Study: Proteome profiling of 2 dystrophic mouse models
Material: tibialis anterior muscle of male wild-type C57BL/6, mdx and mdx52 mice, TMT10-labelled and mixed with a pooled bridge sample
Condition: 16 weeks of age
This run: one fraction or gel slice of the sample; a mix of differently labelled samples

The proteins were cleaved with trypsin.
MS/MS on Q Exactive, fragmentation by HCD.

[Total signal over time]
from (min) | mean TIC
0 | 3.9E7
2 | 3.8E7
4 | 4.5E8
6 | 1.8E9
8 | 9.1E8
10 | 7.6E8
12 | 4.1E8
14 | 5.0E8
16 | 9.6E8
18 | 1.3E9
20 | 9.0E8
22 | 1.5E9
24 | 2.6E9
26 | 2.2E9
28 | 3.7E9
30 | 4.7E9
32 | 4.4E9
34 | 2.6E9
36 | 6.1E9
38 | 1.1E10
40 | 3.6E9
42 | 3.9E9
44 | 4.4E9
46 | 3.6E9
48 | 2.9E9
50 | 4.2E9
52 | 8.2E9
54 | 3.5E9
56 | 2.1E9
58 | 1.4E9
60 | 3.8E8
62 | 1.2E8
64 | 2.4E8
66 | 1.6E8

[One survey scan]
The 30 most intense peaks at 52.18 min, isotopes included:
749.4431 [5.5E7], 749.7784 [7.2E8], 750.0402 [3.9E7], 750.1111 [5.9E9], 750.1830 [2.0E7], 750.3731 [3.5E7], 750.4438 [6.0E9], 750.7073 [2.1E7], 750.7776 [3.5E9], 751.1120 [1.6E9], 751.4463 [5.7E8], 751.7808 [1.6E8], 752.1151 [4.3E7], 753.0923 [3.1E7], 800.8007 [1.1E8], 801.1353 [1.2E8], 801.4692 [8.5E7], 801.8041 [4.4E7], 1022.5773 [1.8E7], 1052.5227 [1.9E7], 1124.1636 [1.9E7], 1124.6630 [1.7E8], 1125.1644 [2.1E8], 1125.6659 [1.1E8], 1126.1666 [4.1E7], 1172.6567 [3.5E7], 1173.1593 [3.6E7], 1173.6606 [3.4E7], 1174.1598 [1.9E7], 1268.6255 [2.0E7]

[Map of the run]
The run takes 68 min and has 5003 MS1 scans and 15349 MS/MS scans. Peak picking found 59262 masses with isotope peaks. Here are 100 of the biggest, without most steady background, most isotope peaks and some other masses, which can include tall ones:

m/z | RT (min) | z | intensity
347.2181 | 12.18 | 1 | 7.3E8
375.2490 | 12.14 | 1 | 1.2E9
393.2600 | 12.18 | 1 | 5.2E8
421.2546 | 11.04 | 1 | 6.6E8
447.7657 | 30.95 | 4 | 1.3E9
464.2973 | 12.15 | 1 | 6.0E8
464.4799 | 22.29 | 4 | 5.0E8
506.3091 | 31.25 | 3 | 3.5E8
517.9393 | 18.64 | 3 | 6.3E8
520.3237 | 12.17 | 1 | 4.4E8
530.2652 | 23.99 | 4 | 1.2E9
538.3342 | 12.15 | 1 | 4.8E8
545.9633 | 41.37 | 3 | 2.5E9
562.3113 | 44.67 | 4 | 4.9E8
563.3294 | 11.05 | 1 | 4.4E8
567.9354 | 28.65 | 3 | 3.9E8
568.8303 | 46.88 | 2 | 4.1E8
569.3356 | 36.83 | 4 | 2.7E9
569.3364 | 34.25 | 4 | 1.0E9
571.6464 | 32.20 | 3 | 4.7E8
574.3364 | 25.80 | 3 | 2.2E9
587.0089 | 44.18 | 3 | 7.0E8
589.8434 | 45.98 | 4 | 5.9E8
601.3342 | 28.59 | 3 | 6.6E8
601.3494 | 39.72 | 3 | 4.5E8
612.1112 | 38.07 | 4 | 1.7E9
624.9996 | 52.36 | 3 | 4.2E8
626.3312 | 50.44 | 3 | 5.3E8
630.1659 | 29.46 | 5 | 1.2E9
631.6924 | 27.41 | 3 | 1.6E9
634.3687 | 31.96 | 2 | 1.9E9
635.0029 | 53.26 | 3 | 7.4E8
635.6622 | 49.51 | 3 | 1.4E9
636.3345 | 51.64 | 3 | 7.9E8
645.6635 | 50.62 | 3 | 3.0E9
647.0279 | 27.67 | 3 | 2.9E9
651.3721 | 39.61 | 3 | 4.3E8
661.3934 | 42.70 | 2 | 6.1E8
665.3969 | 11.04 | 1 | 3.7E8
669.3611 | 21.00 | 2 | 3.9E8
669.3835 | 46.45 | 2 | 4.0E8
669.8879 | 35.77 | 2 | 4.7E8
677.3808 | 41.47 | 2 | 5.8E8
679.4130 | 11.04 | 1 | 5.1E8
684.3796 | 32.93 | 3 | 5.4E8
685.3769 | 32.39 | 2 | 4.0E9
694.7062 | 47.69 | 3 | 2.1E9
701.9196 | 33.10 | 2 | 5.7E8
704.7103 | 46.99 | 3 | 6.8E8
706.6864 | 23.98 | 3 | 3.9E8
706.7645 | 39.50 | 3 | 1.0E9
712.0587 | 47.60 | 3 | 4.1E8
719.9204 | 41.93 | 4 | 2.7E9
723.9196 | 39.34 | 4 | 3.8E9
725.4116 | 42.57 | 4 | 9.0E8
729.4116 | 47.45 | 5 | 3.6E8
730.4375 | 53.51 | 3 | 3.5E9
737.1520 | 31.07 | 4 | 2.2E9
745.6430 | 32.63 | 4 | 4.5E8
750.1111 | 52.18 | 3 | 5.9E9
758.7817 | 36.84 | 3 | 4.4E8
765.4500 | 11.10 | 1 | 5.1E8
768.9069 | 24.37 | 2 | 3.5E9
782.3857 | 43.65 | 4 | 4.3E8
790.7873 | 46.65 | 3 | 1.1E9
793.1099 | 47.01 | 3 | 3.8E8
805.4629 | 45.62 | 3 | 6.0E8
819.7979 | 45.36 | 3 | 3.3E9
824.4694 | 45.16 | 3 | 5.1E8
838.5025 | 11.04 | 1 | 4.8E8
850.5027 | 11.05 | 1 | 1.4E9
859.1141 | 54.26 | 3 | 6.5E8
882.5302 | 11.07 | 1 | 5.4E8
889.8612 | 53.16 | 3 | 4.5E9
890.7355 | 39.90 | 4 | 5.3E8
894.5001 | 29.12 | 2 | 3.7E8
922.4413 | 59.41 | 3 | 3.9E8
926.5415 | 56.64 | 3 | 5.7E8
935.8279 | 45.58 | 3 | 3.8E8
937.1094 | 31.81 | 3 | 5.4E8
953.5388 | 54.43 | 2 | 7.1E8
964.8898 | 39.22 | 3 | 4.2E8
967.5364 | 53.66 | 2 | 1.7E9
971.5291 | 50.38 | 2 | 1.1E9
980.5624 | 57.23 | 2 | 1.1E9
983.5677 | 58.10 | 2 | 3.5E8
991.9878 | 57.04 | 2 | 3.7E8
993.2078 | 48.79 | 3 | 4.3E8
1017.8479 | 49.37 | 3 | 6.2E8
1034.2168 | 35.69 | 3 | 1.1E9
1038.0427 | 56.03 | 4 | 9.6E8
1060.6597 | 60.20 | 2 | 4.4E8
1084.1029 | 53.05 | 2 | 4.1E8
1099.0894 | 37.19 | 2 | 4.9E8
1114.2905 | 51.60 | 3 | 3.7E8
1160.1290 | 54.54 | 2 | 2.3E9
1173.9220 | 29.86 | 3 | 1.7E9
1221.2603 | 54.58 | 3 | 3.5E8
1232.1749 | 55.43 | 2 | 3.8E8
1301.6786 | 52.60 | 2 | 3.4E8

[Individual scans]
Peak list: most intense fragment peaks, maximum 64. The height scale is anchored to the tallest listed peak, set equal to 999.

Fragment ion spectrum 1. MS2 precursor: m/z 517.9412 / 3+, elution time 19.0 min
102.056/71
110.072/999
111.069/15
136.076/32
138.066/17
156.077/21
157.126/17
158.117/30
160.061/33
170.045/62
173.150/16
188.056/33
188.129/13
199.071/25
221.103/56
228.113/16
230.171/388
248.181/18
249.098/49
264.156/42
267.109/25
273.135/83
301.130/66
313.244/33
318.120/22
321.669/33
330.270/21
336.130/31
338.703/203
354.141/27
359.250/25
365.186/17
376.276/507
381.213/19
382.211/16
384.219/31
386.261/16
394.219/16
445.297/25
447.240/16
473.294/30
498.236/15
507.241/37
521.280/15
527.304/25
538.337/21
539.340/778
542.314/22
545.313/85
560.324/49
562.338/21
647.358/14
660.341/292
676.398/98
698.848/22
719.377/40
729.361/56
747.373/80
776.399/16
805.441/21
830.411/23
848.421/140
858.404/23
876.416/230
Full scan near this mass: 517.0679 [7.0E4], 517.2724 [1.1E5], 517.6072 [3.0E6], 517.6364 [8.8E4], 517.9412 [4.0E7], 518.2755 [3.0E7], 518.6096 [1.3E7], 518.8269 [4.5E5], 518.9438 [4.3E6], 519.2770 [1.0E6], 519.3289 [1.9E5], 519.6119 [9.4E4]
Peptide: (+229.16)-SK(+100.02)DSEHYK(+229.16)
P(correct): 90%
Protein: Calsequestrin-1 (Casq1, O09165)
Annotated peaks:
immonium H: 110.07
y2+: 539.34
y1+: 376.28
intact tag: 230.17
b3+: 660.34
b5+: 876.42
y3++: 338.70
a5+: 848.42
y3+: 676.40
b2+: 545.31
internal HY-CO: 273.14
b4+: 747.37
immonium E: 102.06
internal HY: 301.13
b4-H2O+: 729.36
internal EH-H2O: 249.10
b2-H2O++: 264.16
a4+: 719.38
b6++: 507.24
b3-H2O++: 321.67
immonium Y: 136.08
internal SEH-H2O: 336.13
internal SEH: 354.14
internal EH: 267.11
y1-NH3+: 359.25
b2-H2O+: 527.30
b5-H2O+: 858.40
y4+: 805.44
b4-H2O++: 365.19
y4-H2O++: 394.22
b6-H2O++: 498.24

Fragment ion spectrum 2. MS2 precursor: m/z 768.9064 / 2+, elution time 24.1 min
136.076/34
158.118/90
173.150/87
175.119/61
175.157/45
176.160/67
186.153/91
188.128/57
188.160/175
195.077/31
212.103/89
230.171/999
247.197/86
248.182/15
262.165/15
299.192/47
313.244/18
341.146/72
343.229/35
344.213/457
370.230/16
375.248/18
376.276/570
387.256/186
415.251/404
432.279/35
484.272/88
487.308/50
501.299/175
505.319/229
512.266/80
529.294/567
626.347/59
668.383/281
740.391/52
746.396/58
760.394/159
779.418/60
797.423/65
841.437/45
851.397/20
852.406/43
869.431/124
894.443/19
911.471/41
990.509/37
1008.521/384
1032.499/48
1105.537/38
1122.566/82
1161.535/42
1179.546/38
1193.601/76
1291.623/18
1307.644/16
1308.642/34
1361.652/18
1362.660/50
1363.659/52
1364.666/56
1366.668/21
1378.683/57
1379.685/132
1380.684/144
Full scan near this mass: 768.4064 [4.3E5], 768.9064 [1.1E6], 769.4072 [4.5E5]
Peptide: (+229.16)-NANPNEYEK(+229.16)
P(correct): 99%
Protein: Myosin-binding protein C, slow-type (Mybpc1, Q6P6L5)
Annotated peaks:
intact tag: 230.17
y1+: 376.28
b3+: 529.29
b1+: 344.21
b2+: 415.25
y6+: 1008.52
y3+: 668.38
y2+: 505.32
a2+: 387.26
a3+: 501.30
precursor-NH3++: 760.39
b6+: 869.43
internal NP: 212.10
y7+: 1122.57
b3-NH3+: 512.27
y8+: 1193.60
internal PNE: 341.15
y4+: 797.42
y4-H2O+: 779.42
b4+: 626.35
b5+: 740.39
y2-H2O+: 487.31
b7+: 1032.50
a6+: 841.44
b6-NH3+: 852.41
b8+: 1161.54
y5+: 911.47
y7-NH3+: 1105.54
y6-H2O+: 990.51
immonium Y: 136.08
y5-NH3+: 894.44

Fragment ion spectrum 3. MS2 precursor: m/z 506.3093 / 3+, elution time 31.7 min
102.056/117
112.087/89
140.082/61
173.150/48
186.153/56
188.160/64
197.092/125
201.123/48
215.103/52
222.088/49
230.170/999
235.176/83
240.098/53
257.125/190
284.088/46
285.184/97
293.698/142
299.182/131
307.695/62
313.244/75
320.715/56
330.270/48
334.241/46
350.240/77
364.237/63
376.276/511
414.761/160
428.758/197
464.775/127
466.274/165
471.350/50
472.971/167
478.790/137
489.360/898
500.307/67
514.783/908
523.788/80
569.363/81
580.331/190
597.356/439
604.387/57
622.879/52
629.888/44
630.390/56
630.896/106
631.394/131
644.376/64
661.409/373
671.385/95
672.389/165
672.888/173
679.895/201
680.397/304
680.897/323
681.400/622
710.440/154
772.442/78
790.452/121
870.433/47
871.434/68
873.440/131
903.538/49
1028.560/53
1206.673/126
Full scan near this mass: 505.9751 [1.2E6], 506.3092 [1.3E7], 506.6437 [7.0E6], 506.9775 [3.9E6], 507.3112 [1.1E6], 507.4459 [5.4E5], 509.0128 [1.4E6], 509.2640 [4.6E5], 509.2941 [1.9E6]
Peptide: (+229.16)-RK(+100.02)LEGDLK(+229.16)
P(correct): 90%
Protein: Myosin-4 (Myh4, Q5SX39) (or a close relative)
Annotated peaks:
intact tag: 230.17
b6++: 514.78
y2+: 489.36
y1+: 376.28
b2-NH3+: 597.36
y4+: 661.41
b4++: 428.76
b3-NH3+: 710.44
b2-NH3++: 299.18
y5+: 790.45
immonium E: 102.06
immonium R-NH3: 112.09
y5-H2O+: 772.44
precursor-H2O+++: 500.31
y4-NH3+: 644.38
b3++: 364.24
b2++: 307.70
y3+: 604.39
b6+: 1028.56
y2-H2O+: 471.35
y6+: 903.54

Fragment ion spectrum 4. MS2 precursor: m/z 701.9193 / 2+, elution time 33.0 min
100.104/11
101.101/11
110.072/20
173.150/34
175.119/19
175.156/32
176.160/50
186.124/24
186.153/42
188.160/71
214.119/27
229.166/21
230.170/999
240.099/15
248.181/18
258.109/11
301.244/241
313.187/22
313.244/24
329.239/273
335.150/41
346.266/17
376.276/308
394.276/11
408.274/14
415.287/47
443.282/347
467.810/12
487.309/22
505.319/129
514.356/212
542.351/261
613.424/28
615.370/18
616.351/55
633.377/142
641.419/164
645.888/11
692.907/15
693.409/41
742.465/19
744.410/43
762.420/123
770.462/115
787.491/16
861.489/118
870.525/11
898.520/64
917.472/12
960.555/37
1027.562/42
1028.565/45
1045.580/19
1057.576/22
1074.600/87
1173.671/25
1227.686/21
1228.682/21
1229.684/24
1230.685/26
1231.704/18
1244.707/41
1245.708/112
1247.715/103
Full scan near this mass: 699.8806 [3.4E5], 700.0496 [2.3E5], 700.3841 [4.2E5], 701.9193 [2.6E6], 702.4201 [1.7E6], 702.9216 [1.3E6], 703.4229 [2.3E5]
Peptide: (+229.16)-VNVVEQEK(+229.16)
P(correct): 99%
Protein: Alpha-enolase (Eno1, P17182)
Annotated peaks:
intact tag: 230.17
b2+: 443.28
y1+: 376.28
b1+: 329.24
b3+: 542.35
a1+: 301.24
a3+: 514.36
b4+: 641.42
y3+: 633.38
y2+: 505.32
y4+: 762.42
y5+: 861.49
b5+: 770.46
y7+: 1074.60
b6+: 898.52
y3-NH3+: 616.35
a2+: 415.29
b7+ iso1: 1028.57
y4-H2O+: 744.41
b7+: 1027.56
precursor-NH3++: 693.41
y6+: 960.56
a4+: 613.42
internal NV: 214.12
internal NV-CO: 186.12
y2-H2O+: 487.31
y7-NH3+: 1057.58
internal NVV: 313.19
a5+: 742.47
y3-H2O+: 615.37
internal EQ-H2O: 240.10
a6+: 870.53
internal EQ: 258.11

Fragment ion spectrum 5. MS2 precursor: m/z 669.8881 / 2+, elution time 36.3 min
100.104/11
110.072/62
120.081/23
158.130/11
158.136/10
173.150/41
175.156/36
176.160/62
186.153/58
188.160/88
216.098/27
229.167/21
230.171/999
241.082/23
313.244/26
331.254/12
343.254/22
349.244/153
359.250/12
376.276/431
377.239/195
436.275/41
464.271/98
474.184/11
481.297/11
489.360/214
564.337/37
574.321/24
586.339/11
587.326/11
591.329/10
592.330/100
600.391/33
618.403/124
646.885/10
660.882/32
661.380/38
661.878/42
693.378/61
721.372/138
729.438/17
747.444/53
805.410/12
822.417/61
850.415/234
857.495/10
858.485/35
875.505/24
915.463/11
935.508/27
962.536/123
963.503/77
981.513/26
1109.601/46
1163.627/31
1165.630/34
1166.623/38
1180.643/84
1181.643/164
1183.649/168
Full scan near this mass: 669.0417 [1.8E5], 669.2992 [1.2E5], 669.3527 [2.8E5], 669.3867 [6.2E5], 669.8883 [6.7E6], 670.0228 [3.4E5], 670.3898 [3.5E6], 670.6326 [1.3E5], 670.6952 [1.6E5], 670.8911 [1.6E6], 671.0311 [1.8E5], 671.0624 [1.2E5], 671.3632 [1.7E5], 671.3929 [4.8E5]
Peptide: (+229.16)-FSQEEIK(+229.16)
P(correct): 90%
Runners-up: (+229.16)-FSQEELK(+229.16) (prob. 10%)
Protein: Myosin regulatory light chain 11 (Myl11, P97457) (or a close relative)
Annotated peaks (best match):
intact tag: 230.17
y1+: 376.28
b5+: 850.42
y2+: 489.36
b1+: 377.24
a1+: 349.24
b4+: 721.37
y3+: 618.40
y6+: 962.54
b3+: 592.33
b2+: 464.27
b6+: 963.50
a5+: 822.42
a4+: 693.38
y4+: 747.44
precursor-NH3++ iso1: 661.88
a2+: 436.28
precursor-NH3++: 661.38
a3+: 564.34
y5-NH3+: 858.49
y3-H2O+: 600.39
precursor-H2O++: 660.88
internal SQ: 216.10
a6+: 935.51
b3-H2O+: 574.32
y5+: 875.51
immonium F: 120.08
y4-H2O+: 729.44
y1-NH3+: 359.25
internal SQEE: 474.18
y5-H2O+: 857.50

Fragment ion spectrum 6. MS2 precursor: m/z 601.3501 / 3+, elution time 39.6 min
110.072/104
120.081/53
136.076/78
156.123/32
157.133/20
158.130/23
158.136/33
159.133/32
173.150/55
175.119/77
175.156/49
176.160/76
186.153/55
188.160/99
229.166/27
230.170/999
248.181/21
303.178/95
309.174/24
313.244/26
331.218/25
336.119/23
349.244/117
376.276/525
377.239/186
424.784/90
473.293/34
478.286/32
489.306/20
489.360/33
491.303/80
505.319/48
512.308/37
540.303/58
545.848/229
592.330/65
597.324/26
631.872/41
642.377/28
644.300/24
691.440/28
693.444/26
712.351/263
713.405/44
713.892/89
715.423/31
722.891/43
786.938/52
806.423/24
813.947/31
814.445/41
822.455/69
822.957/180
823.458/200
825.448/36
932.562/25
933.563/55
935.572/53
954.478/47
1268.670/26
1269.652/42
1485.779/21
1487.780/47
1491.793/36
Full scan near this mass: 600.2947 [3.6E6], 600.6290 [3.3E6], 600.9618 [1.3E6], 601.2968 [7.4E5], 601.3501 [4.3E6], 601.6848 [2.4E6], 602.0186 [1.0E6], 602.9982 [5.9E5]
Peptide: (+229.16)-FYGDLEK(+229.16)DK(+229.16)
P(correct): 99%
Protein: Calreticulin (Calr, P14211)
Annotated peaks:
intact tag: 230.17
y1+: 376.28
b4+: 712.35
y5++: 545.85
b1+: 377.24
a1+: 349.24
y3++: 424.78
b8++: 713.89
y2+: 491.30
immonium Y: 136.08
b2+: 540.30
immonium F: 120.08
b6+: 954.48
y8++: 713.41
y7++: 631.87
a2+: 512.31
y2-H2O+: 473.29
internal DLEK(+229.16): 715.42
b3+: 597.32
internal YGD: 336.12
y4++: 489.31

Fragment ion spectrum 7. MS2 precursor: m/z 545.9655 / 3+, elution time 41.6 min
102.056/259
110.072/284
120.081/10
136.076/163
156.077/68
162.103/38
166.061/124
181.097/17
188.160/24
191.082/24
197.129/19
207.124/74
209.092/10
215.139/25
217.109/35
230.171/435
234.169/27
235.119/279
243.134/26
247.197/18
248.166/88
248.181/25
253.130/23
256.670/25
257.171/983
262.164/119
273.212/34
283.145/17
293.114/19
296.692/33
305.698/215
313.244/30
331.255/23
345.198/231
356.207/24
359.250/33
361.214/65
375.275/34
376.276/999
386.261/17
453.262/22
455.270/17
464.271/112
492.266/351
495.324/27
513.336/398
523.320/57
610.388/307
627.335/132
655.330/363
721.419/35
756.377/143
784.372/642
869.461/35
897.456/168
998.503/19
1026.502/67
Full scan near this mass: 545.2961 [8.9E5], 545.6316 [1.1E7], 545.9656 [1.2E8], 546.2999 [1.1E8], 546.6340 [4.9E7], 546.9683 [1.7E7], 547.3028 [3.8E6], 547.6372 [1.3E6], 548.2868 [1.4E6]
Peptide: (+229.16)-DFYELEPHK(+229.16)
P(correct): 99%
Protein: Glycogen phosphorylase, muscle form (Pygm, Q9WUB3)
Annotated peaks:
y1+: 376.28
y2++: 257.17
b4+: 784.37
intact tag: 230.17
y2+: 513.34
b3+: 655.33
b2+: 492.27
y3+: 610.39
immonium H: 110.07
internal PH: 235.12
immonium E: 102.06
b1+: 345.20
y3++: 305.70
b5+: 897.46
immonium Y: 136.08
a4+: 756.38
a3+: 627.34
a2+: 464.27
internal PH-CO: 207.12
b6+: 1026.50
y4-H2O++: 361.21
y4-H2O+: 721.42
a5+: 869.46
y1-NH3+: 359.25
y2-H2O+: 495.32
internal EL: 243.13
internal EL-CO: 215.14
a6+: 998.50
internal YE: 293.11
immonium F: 120.08

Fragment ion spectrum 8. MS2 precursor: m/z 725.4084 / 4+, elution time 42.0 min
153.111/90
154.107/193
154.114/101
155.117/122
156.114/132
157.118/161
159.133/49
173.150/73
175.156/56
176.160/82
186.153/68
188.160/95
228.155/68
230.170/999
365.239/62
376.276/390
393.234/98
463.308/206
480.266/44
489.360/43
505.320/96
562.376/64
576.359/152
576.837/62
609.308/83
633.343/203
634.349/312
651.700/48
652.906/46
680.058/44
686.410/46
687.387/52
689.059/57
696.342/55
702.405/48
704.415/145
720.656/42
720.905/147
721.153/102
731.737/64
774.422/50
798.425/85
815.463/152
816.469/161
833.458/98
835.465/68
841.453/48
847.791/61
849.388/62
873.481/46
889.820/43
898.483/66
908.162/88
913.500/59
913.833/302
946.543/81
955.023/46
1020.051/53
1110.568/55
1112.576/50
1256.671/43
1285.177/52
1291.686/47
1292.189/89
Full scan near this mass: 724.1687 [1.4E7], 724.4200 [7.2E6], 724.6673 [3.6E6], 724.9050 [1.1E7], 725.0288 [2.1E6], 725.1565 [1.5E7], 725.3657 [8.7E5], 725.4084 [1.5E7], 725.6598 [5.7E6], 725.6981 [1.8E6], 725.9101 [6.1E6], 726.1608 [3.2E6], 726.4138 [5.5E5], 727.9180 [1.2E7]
Peptide: (+229.16)-YSESVK(+229.16)DAQEK(+229.16)LEQAEK(+229.16)
P(correct): 90%
Protein: Tropomyosin beta chain (Tpm2, P58774)
Annotated peaks:
intact tag: 230.17
y1+: 376.28
b7++: 634.35
y10++: 816.47
y3+: 576.36
precursor-H2O++++: 720.91
y4+: 704.42
precursor-NH3++++: 721.15
y5+: 833.46
b1+: 393.23
y2+: 505.32
b10++: 798.43
b3+: 609.31
y6+: 946.54
a1+: 365.24
b6++: 576.84
b4+: 696.34
y4-NH3+: 687.39
b11+++: 651.70
y4-H2O+: 686.41
b2+: 480.27

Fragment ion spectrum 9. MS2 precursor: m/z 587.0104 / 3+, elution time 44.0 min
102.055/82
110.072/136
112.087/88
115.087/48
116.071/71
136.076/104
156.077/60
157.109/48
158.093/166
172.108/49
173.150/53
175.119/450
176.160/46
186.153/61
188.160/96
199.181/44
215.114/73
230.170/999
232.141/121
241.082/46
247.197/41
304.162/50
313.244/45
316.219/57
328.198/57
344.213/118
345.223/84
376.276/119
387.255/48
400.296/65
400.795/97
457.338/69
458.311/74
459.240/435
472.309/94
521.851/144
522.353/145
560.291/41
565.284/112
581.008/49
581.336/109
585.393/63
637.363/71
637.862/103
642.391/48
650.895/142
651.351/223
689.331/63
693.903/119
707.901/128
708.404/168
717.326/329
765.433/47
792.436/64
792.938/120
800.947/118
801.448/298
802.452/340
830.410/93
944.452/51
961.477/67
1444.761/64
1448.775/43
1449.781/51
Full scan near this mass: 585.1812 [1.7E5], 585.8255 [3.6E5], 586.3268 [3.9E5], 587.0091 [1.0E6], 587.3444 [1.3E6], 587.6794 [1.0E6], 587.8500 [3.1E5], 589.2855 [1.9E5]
Peptide: (+229.16)-NDEELNK(+229.16)LLGR
P(correct): 99%
Protein: Histone H2A type 1-B (H2ac4, C0HKE1) (or a close relative)
Annotated peaks:
intact tag: 230.17
y1+: 175.12
b2+: 459.24
b4+: 717.33
y10++: 708.40
y1-NH3+: 158.09
y7++ iso1: 522.35
y7++: 521.85
y9++: 650.90
b8++: 707.90
y2+: 232.14
b1+: 344.21
precursor-NH3+++: 581.34
internal NK(+229.16): 472.31
b5+: 830.41
immonium R-NH3: 112.09
y3+: 345.22
immonium E: 102.06
y4+: 458.31
y2-NH3+: 215.11
a4+: 689.33
internal LNK(+229.16): 585.39
y3-NH3+: 328.20
a1+: 316.22
b6+: 944.45
precursor-H2O+++: 581.01
y1-H2O+: 157.11
a3+: 560.29

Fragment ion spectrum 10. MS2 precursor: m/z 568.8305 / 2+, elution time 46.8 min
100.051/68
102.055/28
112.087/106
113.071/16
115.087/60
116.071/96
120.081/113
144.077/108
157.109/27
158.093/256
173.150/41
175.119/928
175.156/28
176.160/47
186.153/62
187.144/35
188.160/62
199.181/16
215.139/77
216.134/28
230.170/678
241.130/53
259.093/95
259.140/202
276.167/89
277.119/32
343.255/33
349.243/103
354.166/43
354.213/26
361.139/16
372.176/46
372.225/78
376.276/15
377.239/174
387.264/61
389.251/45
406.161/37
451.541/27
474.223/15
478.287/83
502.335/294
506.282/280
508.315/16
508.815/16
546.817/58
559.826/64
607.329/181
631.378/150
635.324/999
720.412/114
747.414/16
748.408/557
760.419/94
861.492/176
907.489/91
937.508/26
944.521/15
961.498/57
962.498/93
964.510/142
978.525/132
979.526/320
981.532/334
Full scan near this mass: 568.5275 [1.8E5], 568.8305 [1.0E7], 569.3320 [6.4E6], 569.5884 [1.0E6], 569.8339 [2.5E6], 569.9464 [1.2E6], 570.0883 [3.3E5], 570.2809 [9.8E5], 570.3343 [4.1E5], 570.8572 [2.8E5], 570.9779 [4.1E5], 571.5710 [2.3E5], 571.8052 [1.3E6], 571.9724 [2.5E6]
Peptide: (+229.16)-FEEILTR
P(correct): 99%
Protein: Creatine kinase M-type (Ckm, P07310)
Annotated peaks:
b3+: 635.32
y1+: 175.12
intact tag: 230.17
b4+: 748.41
y4+: 502.34
b2+: 506.28
y1-NH3+: 158.09
y2-NH3+: 259.14
a3+: 607.33
b5+: 861.49
b1+: 377.24
y5+: 631.38
a4+: 720.41
immonium F: 120.08
immonium R-NH3: 112.09
a1+: 349.24
internal EE: 259.09
y6+: 760.42
y2+: 276.17
a2+: 478.29
y3-NH3+: 372.23
internal LT: 215.14
precursor-H2O++: 559.83
internal EEI: 372.18
y3+: 389.25
internal EEI-H2O: 354.17
internal LT-CO: 187.14
immonium E: 102.06
y1-H2O+: 157.11

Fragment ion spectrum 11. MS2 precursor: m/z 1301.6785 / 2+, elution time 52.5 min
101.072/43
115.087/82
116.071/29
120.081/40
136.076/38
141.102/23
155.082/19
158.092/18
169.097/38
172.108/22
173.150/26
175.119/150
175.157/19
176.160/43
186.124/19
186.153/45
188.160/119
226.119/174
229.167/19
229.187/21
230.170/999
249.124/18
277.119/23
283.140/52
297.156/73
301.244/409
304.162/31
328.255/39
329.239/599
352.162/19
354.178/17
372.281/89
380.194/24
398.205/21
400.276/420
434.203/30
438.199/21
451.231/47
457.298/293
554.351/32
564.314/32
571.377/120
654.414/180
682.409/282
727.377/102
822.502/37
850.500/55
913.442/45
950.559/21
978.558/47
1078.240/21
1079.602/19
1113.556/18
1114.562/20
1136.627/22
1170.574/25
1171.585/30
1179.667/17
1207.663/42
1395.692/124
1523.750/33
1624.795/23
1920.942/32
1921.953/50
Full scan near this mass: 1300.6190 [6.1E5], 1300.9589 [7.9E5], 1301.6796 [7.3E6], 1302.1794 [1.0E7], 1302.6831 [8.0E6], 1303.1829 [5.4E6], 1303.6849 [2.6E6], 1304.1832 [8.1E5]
Peptide: (+229.16)-VAGPQPAQTGAPQGSLGEYLFER
P(correct): 99%
Protein: Ferritin light chain 1 (Ftl1, P29391)
Annotated peaks:
intact tag: 230.17
b1+: 329.24
b2+: 400.28
a1+: 301.24
b3+: 457.30
b5+: 682.41
a5+: 654.41
internal PQ: 226.12
y1+: 175.12
y12+: 1395.69
y5+: 727.38
a2+: 372.28
internal QPA: 297.16
b7+: 850.50
internal GPQ: 283.14
y18+ iso1: 1921.95
b8+: 978.56
y3+: 451.23
y7+: 913.44
immonium Q: 101.07
b11+: 1207.66
immonium F: 120.08
immonium Y: 136.08
internal PA: 169.10
a7+: 822.50
y14+: 1523.75
y18+: 1920.94
y4+: 564.31
b4+: 554.35
y2+: 304.16
y10+ iso1: 1171.59
y3-NH3+: 434.20
y10+: 1170.57
internal GPQP: 380.19
y15+: 1624.80
internal PA-CO: 141.10
internal FE: 277.12
b10+: 1136.63
internal PAQT: 398.21
a8+: 950.56
y9+ iso1: 1114.56
b9+: 1079.60
internal GP: 155.08
y1-NH3+: 158.09
internal FE-CO: 249.12
y9+: 1113.56
a11+: 1179.67
internal AGPQ: 354.18

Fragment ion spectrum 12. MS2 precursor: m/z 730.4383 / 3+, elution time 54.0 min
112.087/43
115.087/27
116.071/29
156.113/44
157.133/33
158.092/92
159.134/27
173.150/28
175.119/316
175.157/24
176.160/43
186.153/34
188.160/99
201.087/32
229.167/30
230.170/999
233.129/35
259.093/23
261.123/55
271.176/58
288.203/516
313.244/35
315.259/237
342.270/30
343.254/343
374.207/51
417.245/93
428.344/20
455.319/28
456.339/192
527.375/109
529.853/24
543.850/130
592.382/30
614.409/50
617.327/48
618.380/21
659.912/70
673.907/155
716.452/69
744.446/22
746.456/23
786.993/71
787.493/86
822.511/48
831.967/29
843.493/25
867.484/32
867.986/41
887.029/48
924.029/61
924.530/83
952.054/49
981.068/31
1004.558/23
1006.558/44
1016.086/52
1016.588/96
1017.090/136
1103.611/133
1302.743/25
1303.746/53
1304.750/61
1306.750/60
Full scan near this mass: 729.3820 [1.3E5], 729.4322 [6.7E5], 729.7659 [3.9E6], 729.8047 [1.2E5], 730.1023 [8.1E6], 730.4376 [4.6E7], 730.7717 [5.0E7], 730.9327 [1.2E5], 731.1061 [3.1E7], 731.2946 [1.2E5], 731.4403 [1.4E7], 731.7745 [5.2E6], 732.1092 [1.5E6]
Peptide: (+229.16)-ILASDK(+229.16)PYILAEELR
P(correct): 99%
Protein: Alpha-actinin-2 (Actn2, Q9JI91)
Annotated peaks:
intact tag: 230.17
y2+: 288.20
b1+: 343.25
y1+: 175.12
a1+: 315.26
b2+: 456.34
b8++: 673.91
y9+: 1103.61
b6++: 543.85
b3+: 527.38
y3+: 417.25
y1-NH3+: 158.09
b10++ iso1: 787.49
y14++ iso1: 924.53
b10++: 786.99
y14++: 924.03
y2-NH3+: 271.18
internal PY: 261.12
internal PYI: 374.21
b4+: 614.41
b12++: 887.03
y5+: 617.33
b11++: 822.51
y8+: 1006.56
immonium R-NH3: 112.09
y13++ iso1: 867.99
internal PY-CO: 233.13
internal AE: 201.09
y13++: 867.48
b7++: 592.38
y12++: 831.97
internal K(+229.16)P: 455.32
y7+: 843.49
internal EE: 259.09
internal K(+229.16)PY: 618.38
a2+: 428.34

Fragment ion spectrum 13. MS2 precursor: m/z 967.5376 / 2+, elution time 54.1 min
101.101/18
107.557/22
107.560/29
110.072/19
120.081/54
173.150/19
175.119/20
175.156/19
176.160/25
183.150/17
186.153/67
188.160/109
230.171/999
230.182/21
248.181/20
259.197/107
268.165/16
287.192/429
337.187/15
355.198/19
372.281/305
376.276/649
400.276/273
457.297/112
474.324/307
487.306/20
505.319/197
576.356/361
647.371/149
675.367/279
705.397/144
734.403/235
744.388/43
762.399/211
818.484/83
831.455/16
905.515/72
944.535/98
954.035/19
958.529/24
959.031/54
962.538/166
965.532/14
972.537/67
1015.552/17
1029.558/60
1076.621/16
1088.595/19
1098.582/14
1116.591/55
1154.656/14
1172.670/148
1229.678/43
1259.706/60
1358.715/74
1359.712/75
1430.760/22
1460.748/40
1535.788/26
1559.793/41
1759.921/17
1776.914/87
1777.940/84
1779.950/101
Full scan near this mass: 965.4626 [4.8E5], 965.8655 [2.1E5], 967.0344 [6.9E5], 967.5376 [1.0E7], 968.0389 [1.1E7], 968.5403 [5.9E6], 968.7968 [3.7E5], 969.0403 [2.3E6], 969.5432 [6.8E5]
Peptide: (+229.16)-GIGW(+31.99)SPLGSLEAEK(+229.16)
P(correct): 90%
Protein: Nebulin (Neb, A0A571BF58)
Annotated peaks:
intact tag: 230.17
y1+: 376.28
b1+: 287.19
y3+: 576.36
a2+: 372.28
b4+: 675.37
b2+: 400.28
a5+: 734.40
b5+: 762.40
y2+: 505.32
y7+: 962.54
a4+: 647.37
y9+: 1172.67
y4+: 705.40
b3+: 457.30
a1+: 259.20
y7-H2O+: 944.54
y5+: 818.48
b11+ iso1: 1359.71
b11+: 1358.72
y6+: 905.52
b7+: 972.54
y10+: 1259.71
b8+: 1029.56
b9+: 1116.59
precursor-NH3++: 959.03
b10+: 1229.68
b5-H2O+: 744.39
y11-NH3+: 1460.75
precursor-H2O++: 958.53
y2-H2O+: 487.31
a9+: 1088.60
internal SPLG: 355.20
internal PLG: 268.17
y9-H2O+: 1154.66
b9-H2O+: 1098.58

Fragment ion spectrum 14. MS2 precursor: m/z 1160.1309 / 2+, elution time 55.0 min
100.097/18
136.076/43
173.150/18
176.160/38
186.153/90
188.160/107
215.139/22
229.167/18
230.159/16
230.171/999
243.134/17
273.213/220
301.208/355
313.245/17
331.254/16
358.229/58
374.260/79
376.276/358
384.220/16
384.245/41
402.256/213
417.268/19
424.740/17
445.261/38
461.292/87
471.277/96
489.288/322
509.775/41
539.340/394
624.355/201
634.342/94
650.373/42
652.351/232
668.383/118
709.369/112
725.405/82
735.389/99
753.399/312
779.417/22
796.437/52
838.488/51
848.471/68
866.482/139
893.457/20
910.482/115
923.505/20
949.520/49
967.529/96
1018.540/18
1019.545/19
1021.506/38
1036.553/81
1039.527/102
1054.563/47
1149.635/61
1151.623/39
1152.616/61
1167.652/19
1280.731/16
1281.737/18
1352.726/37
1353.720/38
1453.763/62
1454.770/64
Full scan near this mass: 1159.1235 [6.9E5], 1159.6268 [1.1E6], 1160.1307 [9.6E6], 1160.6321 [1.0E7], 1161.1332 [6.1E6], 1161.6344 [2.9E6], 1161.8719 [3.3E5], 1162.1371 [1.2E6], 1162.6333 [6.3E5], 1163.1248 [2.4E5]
Peptide: (+229.16)-ATSYTITSLIENQEYK(+229.16)
P(correct): 99%
Protein: Titin (Ttn, A2ASS6)
Annotated peaks:
intact tag: 230.17
y2+: 539.34
y1+: 376.28
b1+: 301.21
b3+: 489.29
b5+: 753.40
b4+: 652.35
a1+: 273.21
b2+: 402.26
a4+: 624.36
b6+: 866.48
y3+: 668.38
y5+: 910.48
y6+: 1039.53
b5-H2O+: 735.39
b3-H2O+: 471.28
b7+: 967.53
b4-H2O+: 634.34
a3+: 461.29
a5+: 725.41
b8-H2O+: 1036.55
a2+: 374.26
b6-H2O+: 848.47
y10+ iso1: 1454.77
y10+: 1453.76
b9-H2O+: 1149.64
y7+: 1152.62
y4+: 796.44
a6+: 838.49
b7-H2O+: 949.52
b8+: 1054.56
immonium Y: 136.08
y3-H2O+: 650.37
b2-H2O+: 384.25
precursor-NH3++: 1151.62
y9+ iso1: 1353.72
y9+: 1352.73
y4-NH3+: 779.42
internal TI: 215.14
y5-NH3+: 893.46
b9+: 1167.65
b10+ iso1: 1281.74
internal IE: 243.13
b10+: 1280.73

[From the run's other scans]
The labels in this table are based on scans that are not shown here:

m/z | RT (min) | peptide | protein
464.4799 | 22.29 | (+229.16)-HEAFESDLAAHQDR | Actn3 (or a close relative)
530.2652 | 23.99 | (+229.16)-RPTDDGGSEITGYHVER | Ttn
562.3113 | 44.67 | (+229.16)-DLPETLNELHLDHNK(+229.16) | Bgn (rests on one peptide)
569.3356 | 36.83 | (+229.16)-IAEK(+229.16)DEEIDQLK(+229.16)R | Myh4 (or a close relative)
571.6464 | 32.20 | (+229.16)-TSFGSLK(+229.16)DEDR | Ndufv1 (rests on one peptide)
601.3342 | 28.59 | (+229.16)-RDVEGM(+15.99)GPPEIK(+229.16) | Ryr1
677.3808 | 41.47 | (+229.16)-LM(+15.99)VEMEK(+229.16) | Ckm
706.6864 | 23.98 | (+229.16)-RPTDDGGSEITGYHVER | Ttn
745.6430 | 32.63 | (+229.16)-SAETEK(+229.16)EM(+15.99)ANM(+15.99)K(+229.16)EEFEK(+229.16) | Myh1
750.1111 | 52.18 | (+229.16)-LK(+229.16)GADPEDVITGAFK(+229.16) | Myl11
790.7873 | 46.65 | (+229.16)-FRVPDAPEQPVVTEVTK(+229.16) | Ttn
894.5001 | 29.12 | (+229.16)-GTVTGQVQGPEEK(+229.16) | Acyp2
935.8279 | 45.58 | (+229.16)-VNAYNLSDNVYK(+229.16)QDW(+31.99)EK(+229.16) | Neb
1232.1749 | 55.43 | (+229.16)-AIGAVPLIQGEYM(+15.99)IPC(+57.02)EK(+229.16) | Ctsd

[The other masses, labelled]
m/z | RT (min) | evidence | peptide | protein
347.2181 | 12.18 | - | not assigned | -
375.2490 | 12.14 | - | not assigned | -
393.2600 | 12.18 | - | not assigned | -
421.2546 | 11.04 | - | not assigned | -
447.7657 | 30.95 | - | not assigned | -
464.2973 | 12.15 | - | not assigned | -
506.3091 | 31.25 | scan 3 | (+229.16)-RK(+100.02)LEGDLK(+229.16) | Myh4 (or a close relative)
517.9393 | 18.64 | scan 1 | (+229.16)-SK(+100.02)DSEHYK(+229.16) | Casq1
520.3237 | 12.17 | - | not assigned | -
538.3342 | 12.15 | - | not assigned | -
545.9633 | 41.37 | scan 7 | (+229.16)-DFYELEPHK(+229.16) | Pygm
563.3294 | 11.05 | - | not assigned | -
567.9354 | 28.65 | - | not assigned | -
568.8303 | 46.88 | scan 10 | (+229.16)-FEEILTR | Ckm
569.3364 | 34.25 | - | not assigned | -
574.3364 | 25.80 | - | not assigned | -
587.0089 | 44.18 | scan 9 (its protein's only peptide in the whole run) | (+229.16)-NDEELNK(+229.16)LLGR | H2ac4 (or a close relative) (rests on one peptide)
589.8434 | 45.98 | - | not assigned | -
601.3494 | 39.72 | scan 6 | (+229.16)-FYGDLEK(+229.16)DK(+229.16) | Calr
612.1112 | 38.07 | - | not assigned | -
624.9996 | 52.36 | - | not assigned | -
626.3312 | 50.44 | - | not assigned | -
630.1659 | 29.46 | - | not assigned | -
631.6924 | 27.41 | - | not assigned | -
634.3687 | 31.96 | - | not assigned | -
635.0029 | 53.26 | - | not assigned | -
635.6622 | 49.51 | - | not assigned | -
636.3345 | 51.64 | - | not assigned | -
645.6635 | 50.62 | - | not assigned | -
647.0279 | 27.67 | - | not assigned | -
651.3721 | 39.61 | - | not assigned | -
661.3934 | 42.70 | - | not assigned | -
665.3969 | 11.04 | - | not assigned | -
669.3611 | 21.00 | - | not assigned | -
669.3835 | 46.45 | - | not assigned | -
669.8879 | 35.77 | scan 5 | (+229.16)-FSQEEIK(+229.16) | Myl11 (or a close relative)
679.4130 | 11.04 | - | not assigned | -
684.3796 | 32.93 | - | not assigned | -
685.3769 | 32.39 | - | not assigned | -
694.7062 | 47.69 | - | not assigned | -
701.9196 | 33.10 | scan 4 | (+229.16)-VNVVEQEK(+229.16) | Eno1
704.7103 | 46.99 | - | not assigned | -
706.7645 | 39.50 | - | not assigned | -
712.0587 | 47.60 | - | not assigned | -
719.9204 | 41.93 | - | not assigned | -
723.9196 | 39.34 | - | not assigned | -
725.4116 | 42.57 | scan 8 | (+229.16)-YSESVK(+229.16)DAQEK(+229.16)LEQAEK(+229.16) | Tpm2
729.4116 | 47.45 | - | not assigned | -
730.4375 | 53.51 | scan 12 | (+229.16)-ILASDK(+229.16)PYILAEELR | Actn2
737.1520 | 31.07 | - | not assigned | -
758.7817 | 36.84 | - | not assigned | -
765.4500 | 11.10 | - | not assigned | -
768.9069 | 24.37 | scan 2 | (+229.16)-NANPNEYEK(+229.16) | Mybpc1
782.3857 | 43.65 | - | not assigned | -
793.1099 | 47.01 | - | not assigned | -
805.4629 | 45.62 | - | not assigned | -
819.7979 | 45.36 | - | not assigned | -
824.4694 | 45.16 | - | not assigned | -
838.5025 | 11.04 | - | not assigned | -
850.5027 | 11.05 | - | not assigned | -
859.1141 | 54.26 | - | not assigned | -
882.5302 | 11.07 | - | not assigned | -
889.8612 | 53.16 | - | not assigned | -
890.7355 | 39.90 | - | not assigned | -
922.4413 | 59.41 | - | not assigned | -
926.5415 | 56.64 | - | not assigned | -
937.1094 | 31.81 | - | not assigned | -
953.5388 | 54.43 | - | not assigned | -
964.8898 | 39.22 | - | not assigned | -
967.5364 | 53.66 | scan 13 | (+229.16)-GIGW(+31.99)SPLGSLEAEK(+229.16) | Neb
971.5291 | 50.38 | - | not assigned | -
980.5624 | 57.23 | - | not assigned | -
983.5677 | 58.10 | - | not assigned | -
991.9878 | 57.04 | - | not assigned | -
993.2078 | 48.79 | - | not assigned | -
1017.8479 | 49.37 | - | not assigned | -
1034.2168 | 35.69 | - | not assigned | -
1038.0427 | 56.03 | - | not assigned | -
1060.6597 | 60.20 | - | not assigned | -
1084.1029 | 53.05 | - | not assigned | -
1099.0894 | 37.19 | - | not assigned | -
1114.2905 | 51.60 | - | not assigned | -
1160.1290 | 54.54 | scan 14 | (+229.16)-ATSYTITSLIENQEYK(+229.16) | Ttn
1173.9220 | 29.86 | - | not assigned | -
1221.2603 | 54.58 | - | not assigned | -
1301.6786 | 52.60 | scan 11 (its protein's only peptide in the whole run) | (+229.16)-VAGPQPAQTGAPQGSLGEYLFER | Ftl1 (rests on one peptide)

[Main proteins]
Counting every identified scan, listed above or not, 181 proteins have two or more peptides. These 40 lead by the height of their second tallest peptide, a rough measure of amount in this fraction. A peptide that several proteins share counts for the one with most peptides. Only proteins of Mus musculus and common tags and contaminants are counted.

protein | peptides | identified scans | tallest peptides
Titin (Ttn, A2ASS6) | 219 | 266 | 2.3E9 1.2E9 1.1E9
Myosin regulatory light chain 11 (Myl11, P97457) | 15 | 43 | 5.9E9 4.7E8 6.7E7
Creatine kinase M-type (Ckm, P07310) | 12 | 25 | 5.8E8 4.1E8 6.9E7
Nebulin (Neb, A0A571BF58) | 71 | 113 | 1.7E9 3.8E8 1.4E8
Myosin-4 (Myh4, Q5SX39) | 96 | 168 | 2.7E9 3.5E8 3.5E8
Myosin-1 (Myh1, Q5SX40) | 36 | 67 | 4.5E8 3.4E8 1.7E8
Glycogen phosphorylase, muscle form (Pygm, Q9WUB3) | 20 | 35 | 2.5E9 3.0E8 2.0E8
Tropomyosin alpha-1 chain (Tpm1, P58771) | 26 | 48 | 2.3E8 2.1E8 1.8E8
Alpha-actinin-3 (Actn3, O88990) | 22 | 37 | 5.0E8 2.1E8 6.8E7
Tubulin beta-4B chain (Tubb4b, P68372) (or a close relative) | 2 | 5 | 5.3E8 2.1E8
Myosin light chain 1/3, skeletal muscle isoform (Myl1, P05977) | 10 | 30 | 5.0E9 2.0E8 1.7E8
Calsequestrin-1 (Casq1, O09165) | 9 | 13 | 6.3E8 1.7E8 2.5E7
Actin, alpha skeletal muscle (Acta1, P68134) | 14 | 22 | 3.4E8 1.6E8 1.3E8
Beta-enolase (Eno3, P21550) | 8 | 10 | 3.0E8 1.6E8 4.2E7
Alpha-actinin-2 (Actn2, Q9JI91) | 13 | 22 | 3.5E9 1.4E8 2.1E7
Parvalbumin alpha (Pvalb, P32848) | 6 | 9 | 2.1E8 1.4E8 2.5E7
Obscurin (Obscn, A2AAJ9) | 9 | 11 | 2.9E8 1.2E8 4.5E6
Tropomyosin beta chain (Tpm2, P58774) | 17 | 24 | 9.0E8 1.0E8 6.2E7
Phosphoglycerate mutase 2 (Pgam2, O70250) | 4 | 8 | 1.0E8 8.9E7 2.4E6
Plectin (Plec, Q9QXS1) | 19 | 23 | 1.5E8 8.7E7 9.1E6
Sarcoplasmic/endoplasmic reticulum calcium ATPase 1 (Atp2a1, Q8R429) | 18 | 20 | 1.1E8 7.0E7 3.7E7
AHNAK nucleoprotein (Ahnak, E9Q616) | 4 | 6 | 6.5E7 5.9E7 1.9E7
Fructose-bisphosphate aldolase A (Aldoa, P05064) | 8 | 9 | 1.1E8 4.7E7 1.7E7
Myomesin 2 (Myom2, Q14BI5) | 17 | 21 | 6.8E7 4.2E7 1.5E7
Cytoskeleton-associated protein 4 (Ckap4, Q8BMK4) | 2 | 3 | 5.3E7 4.2E7
Myosin-binding protein C, fast-type (Mybpc2, Q5XKE0) | 20 | 27 | 1.8E8 4.1E7 2.3E7
Glyceraldehyde-3-phosphate dehydrogenase (Gapdh, P16858) | 5 | 8 | 3.7E7 3.6E7 2.4E7
Laminin subunit beta-1 (Lamb1, P02469) | 3 | 7 | 6.5E7 3.0E7 1.2E7
Triosephosphate isomerase (Tpi1, P17751) | 3 | 4 | 4.8E7 2.8E7 2.9E6
Troponin T, fast skeletal muscle (Tnnt3, Q9QZ47) | 10 | 13 | 7.9E7 2.7E7 2.2E7
Troponin I, fast skeletal muscle (Tnni2, P13412) | 3 | 6 | 3.8E7 2.6E7 2.3E7
Troponin C, skeletal muscle (Tnnc2, P20801) | 7 | 9 | 5.4E7 2.5E7 2.2E7
Kelch-like protein 41 (Klhl41, A2AUC9) | 4 | 6 | 3.7E7 2.5E7 2.9E6
Albumin (Alb, P07724) | 9 | 9 | 3.1E7 2.3E7 2.3E7
Pyruvate kinase PKM (Pkm, P52480) | 13 | 13 | 1.3E8 1.8E7 1.6E7
Malate dehydrogenase, mitochondrial (Mdh2, P08249) | 5 | 7 | 3.3E7 1.8E7 1.5E7
Vesicle-associated membrane protein-associated protein B (Vapb, Q9QY76) | 2 | 3 | 4.4E7 1.8E7
Early endosome antigen 1 (Eea1, Q8BL66) | 2 | 3 | 2.4E7 1.5E7
L-lactate dehydrogenase A chain (Ldha, P06151) | 6 | 10 | 3.5E7 1.3E7 1.0E7
ATP-dependent 6-phosphofructokinase, muscle type (Pfkm, P47857) | 3 | 3 | 1.6E7 1.3E7 2.4E6